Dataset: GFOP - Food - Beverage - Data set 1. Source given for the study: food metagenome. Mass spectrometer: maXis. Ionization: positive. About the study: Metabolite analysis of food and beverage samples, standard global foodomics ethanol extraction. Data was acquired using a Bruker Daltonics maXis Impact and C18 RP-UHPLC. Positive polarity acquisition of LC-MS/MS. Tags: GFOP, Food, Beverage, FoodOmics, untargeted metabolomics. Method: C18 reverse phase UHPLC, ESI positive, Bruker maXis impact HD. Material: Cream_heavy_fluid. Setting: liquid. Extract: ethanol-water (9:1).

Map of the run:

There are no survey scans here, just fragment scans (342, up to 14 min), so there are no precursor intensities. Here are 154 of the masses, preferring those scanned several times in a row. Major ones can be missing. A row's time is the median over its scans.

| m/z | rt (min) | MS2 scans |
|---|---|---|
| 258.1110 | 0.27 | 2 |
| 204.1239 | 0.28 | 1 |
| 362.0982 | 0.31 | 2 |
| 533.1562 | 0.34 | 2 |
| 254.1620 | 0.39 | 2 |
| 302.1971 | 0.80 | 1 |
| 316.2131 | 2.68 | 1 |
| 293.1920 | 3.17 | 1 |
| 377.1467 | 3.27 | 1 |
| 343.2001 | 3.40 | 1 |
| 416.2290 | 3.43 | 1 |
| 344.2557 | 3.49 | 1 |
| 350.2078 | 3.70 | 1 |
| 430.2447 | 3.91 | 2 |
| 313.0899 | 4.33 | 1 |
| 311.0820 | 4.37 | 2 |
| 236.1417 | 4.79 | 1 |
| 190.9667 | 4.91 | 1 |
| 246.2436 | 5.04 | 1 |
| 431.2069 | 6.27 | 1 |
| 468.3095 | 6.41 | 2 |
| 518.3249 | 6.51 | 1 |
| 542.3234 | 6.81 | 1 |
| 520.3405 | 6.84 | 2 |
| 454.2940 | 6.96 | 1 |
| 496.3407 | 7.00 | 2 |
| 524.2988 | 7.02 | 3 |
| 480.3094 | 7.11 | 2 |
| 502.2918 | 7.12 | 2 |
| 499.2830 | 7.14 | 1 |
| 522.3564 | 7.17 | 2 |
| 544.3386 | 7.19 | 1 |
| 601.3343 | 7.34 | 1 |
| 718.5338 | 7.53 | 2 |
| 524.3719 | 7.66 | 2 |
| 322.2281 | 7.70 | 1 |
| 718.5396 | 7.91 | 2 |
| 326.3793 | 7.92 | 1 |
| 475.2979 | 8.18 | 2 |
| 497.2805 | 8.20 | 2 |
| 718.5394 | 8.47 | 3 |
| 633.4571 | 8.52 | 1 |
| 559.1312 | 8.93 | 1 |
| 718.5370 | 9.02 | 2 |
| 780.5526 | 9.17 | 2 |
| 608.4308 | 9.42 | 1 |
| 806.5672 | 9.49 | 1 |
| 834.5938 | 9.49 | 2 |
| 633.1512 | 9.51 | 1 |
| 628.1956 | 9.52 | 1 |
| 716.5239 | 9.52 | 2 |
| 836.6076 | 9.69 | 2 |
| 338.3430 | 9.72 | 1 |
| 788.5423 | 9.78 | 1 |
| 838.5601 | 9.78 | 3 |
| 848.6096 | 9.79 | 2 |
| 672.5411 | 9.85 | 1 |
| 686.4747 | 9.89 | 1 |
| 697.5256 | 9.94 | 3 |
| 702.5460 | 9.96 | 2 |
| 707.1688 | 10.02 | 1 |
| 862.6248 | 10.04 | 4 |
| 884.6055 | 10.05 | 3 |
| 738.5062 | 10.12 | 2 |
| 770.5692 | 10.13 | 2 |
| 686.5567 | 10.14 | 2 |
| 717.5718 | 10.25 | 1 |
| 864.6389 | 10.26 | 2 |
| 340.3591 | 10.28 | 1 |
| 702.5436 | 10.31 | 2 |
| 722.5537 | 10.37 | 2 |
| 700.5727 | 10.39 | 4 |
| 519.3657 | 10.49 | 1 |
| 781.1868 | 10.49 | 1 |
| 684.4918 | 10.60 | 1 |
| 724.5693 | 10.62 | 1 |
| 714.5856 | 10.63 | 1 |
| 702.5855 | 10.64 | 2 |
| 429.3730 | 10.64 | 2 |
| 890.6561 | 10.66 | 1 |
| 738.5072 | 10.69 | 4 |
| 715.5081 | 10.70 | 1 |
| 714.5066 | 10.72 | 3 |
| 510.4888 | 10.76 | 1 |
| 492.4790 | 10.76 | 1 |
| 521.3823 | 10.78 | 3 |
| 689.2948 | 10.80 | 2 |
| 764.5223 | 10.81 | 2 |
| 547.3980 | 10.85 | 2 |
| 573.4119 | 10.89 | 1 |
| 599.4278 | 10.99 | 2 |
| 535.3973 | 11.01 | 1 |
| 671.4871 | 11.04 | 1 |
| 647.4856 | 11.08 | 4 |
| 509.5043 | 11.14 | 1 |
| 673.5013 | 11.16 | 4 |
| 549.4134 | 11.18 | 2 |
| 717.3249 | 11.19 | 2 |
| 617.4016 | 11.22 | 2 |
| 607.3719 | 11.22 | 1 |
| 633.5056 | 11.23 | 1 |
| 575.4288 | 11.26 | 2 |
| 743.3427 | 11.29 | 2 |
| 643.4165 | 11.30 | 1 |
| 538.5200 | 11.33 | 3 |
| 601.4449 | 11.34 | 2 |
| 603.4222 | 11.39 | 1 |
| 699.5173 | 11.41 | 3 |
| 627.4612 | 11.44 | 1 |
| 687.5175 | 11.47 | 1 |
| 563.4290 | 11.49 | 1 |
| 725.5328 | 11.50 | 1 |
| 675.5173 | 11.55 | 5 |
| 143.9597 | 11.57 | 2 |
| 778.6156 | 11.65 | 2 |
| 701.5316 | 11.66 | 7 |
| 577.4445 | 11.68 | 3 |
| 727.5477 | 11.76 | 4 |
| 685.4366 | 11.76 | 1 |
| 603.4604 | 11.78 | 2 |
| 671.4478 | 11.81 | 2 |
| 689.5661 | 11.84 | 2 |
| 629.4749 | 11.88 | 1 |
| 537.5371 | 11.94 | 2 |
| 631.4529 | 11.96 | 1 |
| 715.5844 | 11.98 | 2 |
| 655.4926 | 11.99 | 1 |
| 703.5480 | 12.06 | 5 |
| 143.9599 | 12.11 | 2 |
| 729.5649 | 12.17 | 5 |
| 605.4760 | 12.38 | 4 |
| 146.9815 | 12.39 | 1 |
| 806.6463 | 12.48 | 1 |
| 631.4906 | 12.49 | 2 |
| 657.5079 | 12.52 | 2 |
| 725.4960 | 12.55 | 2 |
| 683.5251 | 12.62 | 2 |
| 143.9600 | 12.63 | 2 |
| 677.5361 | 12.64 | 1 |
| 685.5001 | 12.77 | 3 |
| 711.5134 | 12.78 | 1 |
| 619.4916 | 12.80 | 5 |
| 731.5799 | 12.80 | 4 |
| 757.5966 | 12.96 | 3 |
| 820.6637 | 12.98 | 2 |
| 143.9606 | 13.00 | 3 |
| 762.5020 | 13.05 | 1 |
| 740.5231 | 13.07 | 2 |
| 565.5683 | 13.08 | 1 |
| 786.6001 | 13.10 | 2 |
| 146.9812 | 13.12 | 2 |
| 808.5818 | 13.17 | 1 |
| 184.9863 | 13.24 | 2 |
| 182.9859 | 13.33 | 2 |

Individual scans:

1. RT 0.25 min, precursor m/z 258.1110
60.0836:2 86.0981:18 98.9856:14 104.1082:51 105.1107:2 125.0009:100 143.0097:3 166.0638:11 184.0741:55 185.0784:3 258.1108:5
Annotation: Glycero-3-phosphocholine, C8H20NO6P, [M+H]+, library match (level 2). SMILES C[N+](C)(C)CCOP(=O)([O-])OCC(O)CO Stereochemistry is not determined. (Lipids and lipid-like molecules / Glycerophospholipids).
Annotated peaks:
258.1108 C8H21NO6P+ precursor
184.0741 C5H15NO4P+ phosphocholine head group
166.0638 C5H13NO3P+
125.0009 C2H6O4P+
104.1082 C5H14NO+ choline
98.9856 H4O4P+

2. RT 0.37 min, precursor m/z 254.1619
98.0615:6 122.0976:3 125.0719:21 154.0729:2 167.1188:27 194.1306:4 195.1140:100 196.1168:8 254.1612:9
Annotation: [M+H]+ of C11H19N5O2; a weak lead is Verpacamide A, NC(N)=NCCCC1NC(=O)C2CCCN2C1=O or something close to it. Estimated probability 0.68. Likely class: Carboxylic acids and derivatives.
Annotated peaks:
254.1612 C11H20N5O2+ precursor
195.1140 C10H15N2O2+
167.1188 C9H15N2O+
125.0719 C6H9N2O+
98.0615 C5H8NO+

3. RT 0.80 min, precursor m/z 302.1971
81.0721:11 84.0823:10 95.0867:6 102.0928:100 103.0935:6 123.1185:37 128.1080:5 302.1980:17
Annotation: Tentatively CC1(C)CC(O)CC(C)(C)N1CCOC(=O)CCC(=O)O (C15H27NO5, [M+H]+). A better scan would help confirm this. Estimated probability 0.66.
Ranked candidates for C15H27NO5 [M+H]+:
CC1(C)CC(O)CC(C)(C)N1CCOC(=O)CCC(=O)O, p=0.66
not listed, p=0.34
Annotated peaks:
302.1980 C15H28NO5+ precursor
128.1080 C7H14NO+
123.1185 C9H15+
102.0928 C5H12NO+
95.0867 C7H11+

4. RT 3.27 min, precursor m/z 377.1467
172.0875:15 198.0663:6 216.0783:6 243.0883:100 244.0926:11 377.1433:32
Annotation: Best structure, with high confidence: Riboflavin, Cc1cc2nc3c(=O)[nH]c(=O)nc-3n(CC(O)C(O)C(O)CO)c2cc1C (C17H20N4O6, [M+H]+). Estimated probability 0.95. Likely class: Pteridines and derivatives.
Ranked candidates for C17H20N4O6 [M+H]+:
Riboflavin, Cc1cc2nc3c(=O)[nH]c(=O)nc-3n(CC(O)C(O)C(O)CO)c2cc1C, p=0.95
not listed, p=0.05
Annotated peaks:
377.1433 C17H21N4O6+ precursor
216.0783 C11H10N3O2+
198.0663 C11H8N3O+
172.0875 C10H10N3+

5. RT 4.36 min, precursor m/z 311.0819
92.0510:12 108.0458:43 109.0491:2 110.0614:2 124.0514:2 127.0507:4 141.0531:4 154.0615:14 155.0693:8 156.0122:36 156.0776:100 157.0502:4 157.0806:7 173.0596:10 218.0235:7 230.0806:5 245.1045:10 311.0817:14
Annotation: Likely Sulfadimethoxine, COc1cc(NS(=O)(=O)c2ccc(N)cc2)nc(OC)n1 (C12H14N4O4S, [M+H]+). Estimated probability 0.79. Likely class: Benzene and substituted derivatives.
Ranked candidates for C12H14N4O4S [M+H]+:
Sulfadimethoxine, COc1cc(NS(=O)(=O)c2ccc(N)cc2)nc(OC)n1, p=0.79
sulphamoprine, COc1cc(OC)nc(NS(=O)(=O)c2ccc(N)cc2)n1, p=0.09
Sulfadoxine, COc1ncnc(NS(=O)(=O)c2ccc(N)cc2)c1OC, p=0.05
not listed, p=0.07
Annotated peaks:
311.0817 C12H15N4O4S+ precursor
245.1045 C12H13N4O2+
218.0235 C6H8N3O4S+
156.0776 C6H10N3O2+
156.0122 C6H6NO2S+
154.0615 C6H8N3O2+
108.0458 C6H6NO+

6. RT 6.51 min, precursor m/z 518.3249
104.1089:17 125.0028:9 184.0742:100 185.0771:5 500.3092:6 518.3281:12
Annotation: Lipid: LPC 18:3 (C26H48NO7P, [M+H]+). Double-bond position and branching are not determined.
Annotated peaks:
518.3281 C26H49NO7P+ precursor
184.0742 C5H15NO4P+

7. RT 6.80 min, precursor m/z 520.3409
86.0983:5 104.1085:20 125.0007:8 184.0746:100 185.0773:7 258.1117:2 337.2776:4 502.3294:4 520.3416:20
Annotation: Level 3: LPC 18:2 | C26H50NO7P | [M+H]+.
Annotated peaks:
520.3416 C26H51NO7P+ precursor
502.3294 C26H49NO6P+
184.0746 C5H15NO4P+
125.0007 C2H6O4P+
104.1085 C5H14NO+

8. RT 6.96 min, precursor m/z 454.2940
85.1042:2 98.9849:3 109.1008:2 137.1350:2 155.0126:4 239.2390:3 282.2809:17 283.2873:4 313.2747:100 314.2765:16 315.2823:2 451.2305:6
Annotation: Lipid: LPE 16:0 (C21H44NO7P, [M+H]+).
Annotated peaks:
313.2747 C19H37O3+
282.2809 C18H36NO+

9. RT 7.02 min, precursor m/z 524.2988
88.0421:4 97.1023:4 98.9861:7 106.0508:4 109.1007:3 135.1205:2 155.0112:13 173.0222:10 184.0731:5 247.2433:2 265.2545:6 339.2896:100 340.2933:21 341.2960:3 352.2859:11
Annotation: Tentative: LPS 18:1 (C24H46NO9P, [M+H]+). (lysophosphatidylserine).
Annotated peaks:
352.2859 C21H38NO3+
339.2896 C21H39O3+
265.2545 C18H33O+
173.0222 C3H10O6P+
155.0112 C3H8O5P+
106.0508 C3H8NO3+

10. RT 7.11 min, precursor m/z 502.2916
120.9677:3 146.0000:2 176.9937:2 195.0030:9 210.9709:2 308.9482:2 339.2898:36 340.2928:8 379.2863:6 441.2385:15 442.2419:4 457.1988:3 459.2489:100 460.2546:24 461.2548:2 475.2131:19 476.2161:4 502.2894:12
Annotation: LPE 18:1, C23H46NO7P, [M+Na]+ (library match). Class: lysophosphatidylethanolamine.
Annotated peaks:
502.2894 C23H46NNaO7P+ precursor
459.2489 C21H41NaO7P+
441.2385 C21H39NaO6P+
195.0030 C3H9NaO6P+
176.9937 C3H7NaO5P+
146.0000 C4H5NO3P+

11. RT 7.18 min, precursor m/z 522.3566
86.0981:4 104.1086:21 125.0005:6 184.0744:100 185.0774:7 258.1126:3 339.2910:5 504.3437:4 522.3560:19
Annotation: Lipid: LPC 18:1 (C26H52NO7P, [M+H]+).
Annotated peaks:
522.3560 C26H53NO7P+ precursor
339.2910 C21H39O3+
184.0744 C5H15NO4P+
125.0005 C2H6O4P+
104.1086 C5H14NO+

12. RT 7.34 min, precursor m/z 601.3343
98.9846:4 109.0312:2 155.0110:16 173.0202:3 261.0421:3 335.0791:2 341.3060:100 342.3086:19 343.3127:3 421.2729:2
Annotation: Likely the lipid LPI 18:0 (C27H53O12P, [M+H]+). Estimated probability 0.78.
Annotated peaks:
341.3060 C21H41O3+
155.0110 C3H8O5P+
98.9846 H4O4P+

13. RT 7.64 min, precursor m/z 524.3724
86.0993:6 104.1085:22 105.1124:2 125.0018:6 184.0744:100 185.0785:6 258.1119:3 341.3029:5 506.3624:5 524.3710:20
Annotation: Level 3: LPC 18:0 | C26H54NO7P | [M+H]+.
Annotated peaks:
524.3710 C26H55NO7P+ precursor
506.3624 C26H53NO6P+
184.0744 C5H15NO4P+
104.1085 C5H14NO+

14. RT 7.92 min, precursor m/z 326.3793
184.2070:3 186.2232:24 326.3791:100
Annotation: [M]+ of C22H48N; probably Didecyl-dimethylammonium, CCCCCCCCCC[N+](C)(C)CCCCCCCCCC or a near isomer. Estimated probability 0.80. Likely class: Organonitrogen compounds. A better scan would help confirm this.
Annotated peaks:
326.3791 C22H48N+ precursor
186.2232 C12H28N+
184.2070 C12H26N+

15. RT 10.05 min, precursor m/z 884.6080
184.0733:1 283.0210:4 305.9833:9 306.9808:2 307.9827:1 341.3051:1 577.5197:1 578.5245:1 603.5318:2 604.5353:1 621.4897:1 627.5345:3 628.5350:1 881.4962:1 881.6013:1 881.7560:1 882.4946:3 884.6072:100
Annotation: A weak lead: Hex2Cer 34:1;O2, C46H87NO13, [M+Na]+. Another ion of the same compound would help confirm this. Estimated probability 0.67.
Annotated peaks:
884.6072 C46H87NNaO13+ precursor
627.5345 C39H72NaO4+
341.3051 C21H41O3+
305.9833 C7H7NaO12+•

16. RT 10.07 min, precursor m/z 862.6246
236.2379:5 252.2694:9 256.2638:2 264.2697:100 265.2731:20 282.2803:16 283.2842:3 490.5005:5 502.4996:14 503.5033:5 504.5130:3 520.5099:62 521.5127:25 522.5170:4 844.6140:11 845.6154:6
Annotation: Comes out with scan 15, and together they fit one molecule, C46H87NO13, as [M+Na]+ there and [M+H]+ here. C46H87NO13, seen as [M+H]+: Hex2Cer 18:1;O2/16:0. (dihexosylceramide).
Annotated peaks:
520.5099 C34H66NO2+
502.4996 C34H64NO+
490.5005 C33H64NO+
282.2803 C18H36NO+
264.2697 C18H34N+
256.2638 C16H34NO+
252.2694 C17H34N+

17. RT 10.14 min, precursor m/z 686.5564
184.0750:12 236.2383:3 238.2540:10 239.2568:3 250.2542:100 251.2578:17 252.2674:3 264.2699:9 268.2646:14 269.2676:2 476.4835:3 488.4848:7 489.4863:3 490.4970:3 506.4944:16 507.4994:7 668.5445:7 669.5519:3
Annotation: A weak lead: HexCer 33:1;O2, C39H75NO8, [M+H]+. Estimated probability 0.56.
Annotated peaks:
506.4944 C33H64NO2+
488.4848 C33H62NO+
268.2646 C17H34NO+
264.2699 C18H34N+
250.2542 C17H32N+
238.2540 C16H32N+

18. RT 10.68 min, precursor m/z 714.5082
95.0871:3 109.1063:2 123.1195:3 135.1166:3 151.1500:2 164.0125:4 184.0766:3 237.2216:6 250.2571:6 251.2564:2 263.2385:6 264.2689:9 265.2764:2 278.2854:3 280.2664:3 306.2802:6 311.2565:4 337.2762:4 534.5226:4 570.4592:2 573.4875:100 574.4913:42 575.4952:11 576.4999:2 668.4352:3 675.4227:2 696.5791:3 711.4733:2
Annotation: phosphatidylethanolamine; PE 34:3; C39H72NO8P; [M+H]+. Sum composition; the individual chains are not resolved.
Annotated peaks:
306.2802 C20H36NO+
264.2689 C18H34N+
263.2385 C18H31O+
237.2216 C16H29O+
164.0125 C4H7NO4P+

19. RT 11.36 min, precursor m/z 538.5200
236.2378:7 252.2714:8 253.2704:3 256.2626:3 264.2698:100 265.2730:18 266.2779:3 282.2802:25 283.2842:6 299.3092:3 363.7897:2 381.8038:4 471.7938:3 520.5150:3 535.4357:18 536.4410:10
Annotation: The fragments point to ceramide: Cer 18:1;O2/16:0, C34H67NO3, [M+H]+.
Annotated peaks:
282.2802 C18H36NO+
264.2698 C18H34N+
252.2714 C17H34N+
236.2378 C16H30N+

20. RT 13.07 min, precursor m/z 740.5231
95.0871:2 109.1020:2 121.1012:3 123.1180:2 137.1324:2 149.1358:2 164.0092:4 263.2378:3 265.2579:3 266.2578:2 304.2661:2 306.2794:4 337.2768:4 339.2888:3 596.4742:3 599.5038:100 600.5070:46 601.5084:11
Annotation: phosphatidylethanolamine; PE 36:4; C41H74NO8P; [M+H]+. Only the total of carbons and double bonds is known.
Annotated peaks:
599.5038 C39H67O4+
337.2768 C21H37O3+
306.2794 C20H36NO+

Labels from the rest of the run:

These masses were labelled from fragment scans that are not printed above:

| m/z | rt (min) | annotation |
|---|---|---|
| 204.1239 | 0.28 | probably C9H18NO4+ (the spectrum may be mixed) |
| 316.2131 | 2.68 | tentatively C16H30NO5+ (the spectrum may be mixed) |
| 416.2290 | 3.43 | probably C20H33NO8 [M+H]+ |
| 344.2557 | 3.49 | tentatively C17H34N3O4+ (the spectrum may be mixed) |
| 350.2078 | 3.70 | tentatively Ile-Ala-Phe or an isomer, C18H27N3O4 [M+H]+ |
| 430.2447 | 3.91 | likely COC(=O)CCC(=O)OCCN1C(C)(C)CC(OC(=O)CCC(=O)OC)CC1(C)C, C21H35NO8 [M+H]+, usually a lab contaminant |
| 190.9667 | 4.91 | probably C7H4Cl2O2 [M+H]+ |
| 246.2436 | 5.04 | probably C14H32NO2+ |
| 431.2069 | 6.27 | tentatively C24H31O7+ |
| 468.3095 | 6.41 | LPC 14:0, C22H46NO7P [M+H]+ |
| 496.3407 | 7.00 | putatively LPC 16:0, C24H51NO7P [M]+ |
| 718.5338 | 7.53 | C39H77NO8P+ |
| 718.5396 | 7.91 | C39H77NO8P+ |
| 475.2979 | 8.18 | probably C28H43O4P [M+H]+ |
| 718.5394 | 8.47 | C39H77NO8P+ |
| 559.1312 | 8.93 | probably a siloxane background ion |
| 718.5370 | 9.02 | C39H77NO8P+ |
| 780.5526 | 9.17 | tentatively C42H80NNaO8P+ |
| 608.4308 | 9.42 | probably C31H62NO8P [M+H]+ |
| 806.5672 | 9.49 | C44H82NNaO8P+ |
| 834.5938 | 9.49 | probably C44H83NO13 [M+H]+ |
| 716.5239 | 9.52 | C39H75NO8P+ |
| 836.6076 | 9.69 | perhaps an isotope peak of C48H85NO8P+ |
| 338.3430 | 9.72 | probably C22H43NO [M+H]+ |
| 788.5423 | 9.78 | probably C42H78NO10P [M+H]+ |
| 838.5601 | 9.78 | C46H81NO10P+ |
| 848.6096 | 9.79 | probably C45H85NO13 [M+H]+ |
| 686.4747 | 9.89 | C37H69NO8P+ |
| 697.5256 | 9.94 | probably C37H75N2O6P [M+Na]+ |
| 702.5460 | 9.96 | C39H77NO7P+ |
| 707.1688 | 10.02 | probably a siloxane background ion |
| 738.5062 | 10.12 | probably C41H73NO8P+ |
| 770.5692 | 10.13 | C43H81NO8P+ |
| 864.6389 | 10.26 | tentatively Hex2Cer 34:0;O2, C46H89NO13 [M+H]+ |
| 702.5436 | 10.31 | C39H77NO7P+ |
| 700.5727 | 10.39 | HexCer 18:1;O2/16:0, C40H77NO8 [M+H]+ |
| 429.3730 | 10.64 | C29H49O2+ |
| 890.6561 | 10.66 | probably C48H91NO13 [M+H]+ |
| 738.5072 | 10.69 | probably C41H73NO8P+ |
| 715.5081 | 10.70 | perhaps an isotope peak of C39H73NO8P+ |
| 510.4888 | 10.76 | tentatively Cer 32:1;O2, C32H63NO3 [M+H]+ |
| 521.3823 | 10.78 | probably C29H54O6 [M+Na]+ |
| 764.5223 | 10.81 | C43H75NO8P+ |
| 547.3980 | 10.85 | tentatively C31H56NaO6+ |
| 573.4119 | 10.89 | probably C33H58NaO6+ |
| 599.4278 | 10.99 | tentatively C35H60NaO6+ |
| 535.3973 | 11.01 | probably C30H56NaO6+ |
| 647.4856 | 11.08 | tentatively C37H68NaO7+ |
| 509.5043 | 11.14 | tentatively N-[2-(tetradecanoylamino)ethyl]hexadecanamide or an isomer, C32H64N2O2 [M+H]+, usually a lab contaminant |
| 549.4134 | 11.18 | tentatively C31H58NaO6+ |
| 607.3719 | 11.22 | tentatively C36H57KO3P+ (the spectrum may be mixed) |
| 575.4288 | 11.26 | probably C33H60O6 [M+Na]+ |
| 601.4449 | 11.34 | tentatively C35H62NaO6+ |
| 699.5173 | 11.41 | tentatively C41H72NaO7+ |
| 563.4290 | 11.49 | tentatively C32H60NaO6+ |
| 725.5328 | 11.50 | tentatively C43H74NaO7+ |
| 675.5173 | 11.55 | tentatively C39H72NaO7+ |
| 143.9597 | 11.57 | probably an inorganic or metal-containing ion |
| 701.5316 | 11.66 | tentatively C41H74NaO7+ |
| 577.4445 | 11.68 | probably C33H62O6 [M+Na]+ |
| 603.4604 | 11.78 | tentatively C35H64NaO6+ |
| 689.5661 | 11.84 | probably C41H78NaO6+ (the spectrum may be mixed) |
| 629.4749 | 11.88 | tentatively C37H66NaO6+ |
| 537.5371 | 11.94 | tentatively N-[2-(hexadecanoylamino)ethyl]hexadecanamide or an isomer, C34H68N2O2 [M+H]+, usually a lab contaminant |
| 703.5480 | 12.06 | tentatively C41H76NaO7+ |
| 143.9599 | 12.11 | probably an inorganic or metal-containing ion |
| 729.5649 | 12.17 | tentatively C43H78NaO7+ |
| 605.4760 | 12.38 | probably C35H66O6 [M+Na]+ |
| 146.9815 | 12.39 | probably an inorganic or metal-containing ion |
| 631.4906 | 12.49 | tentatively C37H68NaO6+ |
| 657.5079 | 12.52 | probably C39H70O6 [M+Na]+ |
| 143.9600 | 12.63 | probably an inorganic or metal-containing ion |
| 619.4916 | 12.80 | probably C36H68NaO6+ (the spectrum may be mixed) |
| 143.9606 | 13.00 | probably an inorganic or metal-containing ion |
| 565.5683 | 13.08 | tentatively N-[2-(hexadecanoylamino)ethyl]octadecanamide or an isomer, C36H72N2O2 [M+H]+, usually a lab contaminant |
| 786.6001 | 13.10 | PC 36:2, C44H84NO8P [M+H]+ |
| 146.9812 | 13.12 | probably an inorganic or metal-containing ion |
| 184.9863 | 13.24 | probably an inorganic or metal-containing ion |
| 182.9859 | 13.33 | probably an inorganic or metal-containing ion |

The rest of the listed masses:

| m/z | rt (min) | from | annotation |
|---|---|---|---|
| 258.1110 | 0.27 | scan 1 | putatively Glycero-3-phosphocholine, C8H20NO6P [M+H]+ |
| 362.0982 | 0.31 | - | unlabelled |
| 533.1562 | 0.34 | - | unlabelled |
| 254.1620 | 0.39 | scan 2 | tentatively Verpacamide A or an isomer, C11H19N5O2 [M+H]+ |
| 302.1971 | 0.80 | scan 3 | tentatively CC1(C)CC(O)CC(C)(C)N1CCOC(=O)CCC(=O)O, C15H27NO5 [M+H]+, usually a lab contaminant |
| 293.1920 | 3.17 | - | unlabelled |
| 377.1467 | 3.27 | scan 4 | Riboflavin, C17H20N4O6 [M+H]+ |
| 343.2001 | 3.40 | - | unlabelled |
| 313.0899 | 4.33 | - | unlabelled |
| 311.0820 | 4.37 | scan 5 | likely Sulfadimethoxine, C12H14N4O4S [M+H]+, often an added standard |
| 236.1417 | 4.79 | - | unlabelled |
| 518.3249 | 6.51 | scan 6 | LPC 18:3, C26H48NO7P [M+H]+ |
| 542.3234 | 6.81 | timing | probably [M+Na]+ of the molecule that gives 520.3405 (LPC 18:2) |
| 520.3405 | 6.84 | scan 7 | LPC 18:2, C26H50NO7P [M+H]+ |
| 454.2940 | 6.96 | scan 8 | LPE 16:0, C21H44NO7P [M+H]+ |
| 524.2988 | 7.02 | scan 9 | tentatively LPS 18:1 or an isomer, C24H46NO9P [M+H]+ |
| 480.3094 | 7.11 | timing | probably [M+H]+ of the molecule that gives 502.2918 (putatively LPE 18:1) |
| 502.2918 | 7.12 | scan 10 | putatively LPE 18:1, C23H46NO7P [M+Na]+ |
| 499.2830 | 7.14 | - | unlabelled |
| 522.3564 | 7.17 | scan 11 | LPC 18:1, C26H52NO7P [M+H]+ |
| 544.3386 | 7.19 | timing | probably [M+Na]+ of the molecule that gives 522.3564 (LPC 18:1) |
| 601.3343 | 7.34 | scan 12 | likely LPI 18:0, C27H53O12P [M+H]+ |
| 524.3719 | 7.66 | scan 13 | LPC 18:0, C26H54NO7P [M+H]+ |
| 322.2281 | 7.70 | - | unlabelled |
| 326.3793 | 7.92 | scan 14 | likely Didecyl-dimethylammonium or an isomer, C22H48N [M]+, usually a lab contaminant |
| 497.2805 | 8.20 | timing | probably [M+Na]+ of the molecule that gives 475.2979 (C28H43O4P) |
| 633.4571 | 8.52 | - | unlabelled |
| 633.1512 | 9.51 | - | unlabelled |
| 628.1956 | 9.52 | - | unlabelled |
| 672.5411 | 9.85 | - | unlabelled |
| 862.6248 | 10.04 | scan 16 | putatively Hex2Cer 18:1;O2/16:0, C46H87NO13 [M+H]+ |
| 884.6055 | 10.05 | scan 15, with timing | probably [M+Na]+ of the molecule that gives 862.6248 (putatively Hex2Cer 18:1;O2/16:0) |
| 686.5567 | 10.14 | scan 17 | tentatively HexCer 33:1;O2, C39H75NO8 [M+H]+ |
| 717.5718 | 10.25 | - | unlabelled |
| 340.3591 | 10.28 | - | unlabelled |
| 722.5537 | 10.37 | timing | probably [M+Na]+ of the molecule that gives 700.5727 (HexCer 18:1;O2/16:0) |
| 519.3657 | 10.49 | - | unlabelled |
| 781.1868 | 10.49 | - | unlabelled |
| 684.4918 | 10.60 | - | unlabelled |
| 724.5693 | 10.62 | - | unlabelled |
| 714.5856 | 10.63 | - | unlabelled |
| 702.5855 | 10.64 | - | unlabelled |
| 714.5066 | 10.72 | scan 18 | PE 34:3, C39H72NO8P [M+H]+ |
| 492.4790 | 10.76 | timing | probably [M+H-H2O]+ of the molecule that gives 510.4888 (tentatively Cer 32:1;O2) |
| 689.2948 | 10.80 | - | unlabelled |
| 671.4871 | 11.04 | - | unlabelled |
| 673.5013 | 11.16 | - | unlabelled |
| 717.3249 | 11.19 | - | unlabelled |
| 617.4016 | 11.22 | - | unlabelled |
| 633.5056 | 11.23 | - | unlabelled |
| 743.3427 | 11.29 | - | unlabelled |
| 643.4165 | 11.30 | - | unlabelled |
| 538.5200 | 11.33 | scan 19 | Cer 18:1;O2/16:0, C34H67NO3 [M+H]+ |
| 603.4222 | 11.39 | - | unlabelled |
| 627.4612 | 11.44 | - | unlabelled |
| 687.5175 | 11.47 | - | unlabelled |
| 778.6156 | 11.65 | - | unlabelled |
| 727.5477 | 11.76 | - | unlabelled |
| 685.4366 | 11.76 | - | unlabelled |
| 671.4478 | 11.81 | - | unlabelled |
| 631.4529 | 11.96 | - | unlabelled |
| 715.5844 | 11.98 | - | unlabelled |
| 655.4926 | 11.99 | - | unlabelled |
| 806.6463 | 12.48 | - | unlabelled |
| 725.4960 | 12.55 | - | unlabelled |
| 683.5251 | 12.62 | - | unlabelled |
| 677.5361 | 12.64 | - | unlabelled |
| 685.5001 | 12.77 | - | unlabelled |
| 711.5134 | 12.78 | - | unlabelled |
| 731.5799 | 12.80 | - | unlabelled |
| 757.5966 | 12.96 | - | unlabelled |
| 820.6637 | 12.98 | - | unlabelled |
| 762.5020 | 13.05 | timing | probably [M+Na]+ of the molecule that gives 740.5231 (PE 36:4) |
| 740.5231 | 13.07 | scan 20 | PE 36:4, C41H74NO8P [M+H]+ |
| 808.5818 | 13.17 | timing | probably [M+Na]+ of the molecule that gives 786.6001 (PC 36:2) |

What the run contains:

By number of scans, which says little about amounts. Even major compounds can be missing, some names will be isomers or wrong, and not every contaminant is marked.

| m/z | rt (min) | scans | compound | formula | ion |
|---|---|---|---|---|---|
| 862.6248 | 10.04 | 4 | putatively Hex2Cer 18:1;O2/16:0 | C46H87NO13 | [M+H]+ |
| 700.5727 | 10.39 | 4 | HexCer 18:1;O2/16:0 | C40H77NO8 | [M+H]+ |
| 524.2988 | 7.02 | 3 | tentatively LPS 18:1 or an isomer | C24H46NO9P | [M+H]+ |
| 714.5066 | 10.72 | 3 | PE 34:3 | C39H72NO8P | [M+H]+ |
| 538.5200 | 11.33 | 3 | Cer 18:1;O2/16:0 | C34H67NO3 | [M+H]+ |
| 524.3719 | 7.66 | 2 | LPC 18:0 | C26H54NO7P | [M+H]+ |
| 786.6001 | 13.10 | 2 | PC 36:2 | C44H84NO8P | [M+H]+ |
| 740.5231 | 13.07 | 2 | PE 36:4 | C41H74NO8P | [M+H]+ |
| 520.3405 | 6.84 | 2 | LPC 18:2 | C26H50NO7P | [M+H]+ |
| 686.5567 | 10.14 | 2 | tentatively HexCer 33:1;O2 | C39H75NO8 | [M+H]+ |
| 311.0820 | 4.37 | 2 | likely Sulfadimethoxine, often an added standard | C12H14N4O4S | [M+H]+ |
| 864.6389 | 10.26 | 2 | tentatively Hex2Cer 34:0;O2 | C46H89NO13 | [M+H]+ |
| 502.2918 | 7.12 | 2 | putatively LPE 18:1 | C23H46NO7P | [M+Na]+ |
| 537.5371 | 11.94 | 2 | tentatively N-[2-(hexadecanoylamino)ethyl]hexadecanamide or an isomer, usually a lab contaminant | C34H68N2O2 | [M+H]+ |
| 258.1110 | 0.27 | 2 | putatively Glycero-3-phosphocholine | C8H20NO6P | [M+H]+ |
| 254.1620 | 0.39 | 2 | tentatively Verpacamide A or an isomer | C11H19N5O2 | [M+H]+ |
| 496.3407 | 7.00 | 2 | putatively LPC 16:0 | C24H51NO7P | [M]+ |
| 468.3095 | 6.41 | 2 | LPC 14:0 | C22H46NO7P | [M+H]+ |
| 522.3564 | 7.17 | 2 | LPC 18:1 | C26H52NO7P | [M+H]+ |
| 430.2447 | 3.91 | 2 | likely COC(=O)CCC(=O)OCCN1C(C)(C)CC(OC(=O)CCC(=O)OC)CC1(C)C, usually a lab contaminant | C21H35NO8 | [M+H]+ |
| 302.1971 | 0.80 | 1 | tentatively CC1(C)CC(O)CC(C)(C)N1CCOC(=O)CCC(=O)O, usually a lab contaminant | C15H27NO5 | [M+H]+ |
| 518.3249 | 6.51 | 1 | LPC 18:3 | C26H48NO7P | [M+H]+ |
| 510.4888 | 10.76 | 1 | tentatively Cer 32:1;O2 | C32H63NO3 | [M+H]+ |
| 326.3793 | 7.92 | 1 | likely Didecyl-dimethylammonium or an isomer, usually a lab contaminant | C22H48N | [M]+ |
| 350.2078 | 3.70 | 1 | tentatively Ile-Ala-Phe or an isomer | C18H27N3O4 | [M+H]+ |
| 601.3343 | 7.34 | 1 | likely LPI 18:0 | C27H53O12P | [M+H]+ |
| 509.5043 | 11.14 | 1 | tentatively N-[2-(tetradecanoylamino)ethyl]hexadecanamide or an isomer, usually a lab contaminant | C32H64N2O2 | [M+H]+ |
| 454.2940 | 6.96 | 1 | LPE 16:0 | C21H44NO7P | [M+H]+ |
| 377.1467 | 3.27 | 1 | Riboflavin | C17H20N4O6 | [M+H]+ |
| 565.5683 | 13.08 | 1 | tentatively N-[2-(hexadecanoylamino)ethyl]octadecanamide or an isomer, usually a lab contaminant | C36H72N2O2 | [M+H]+ |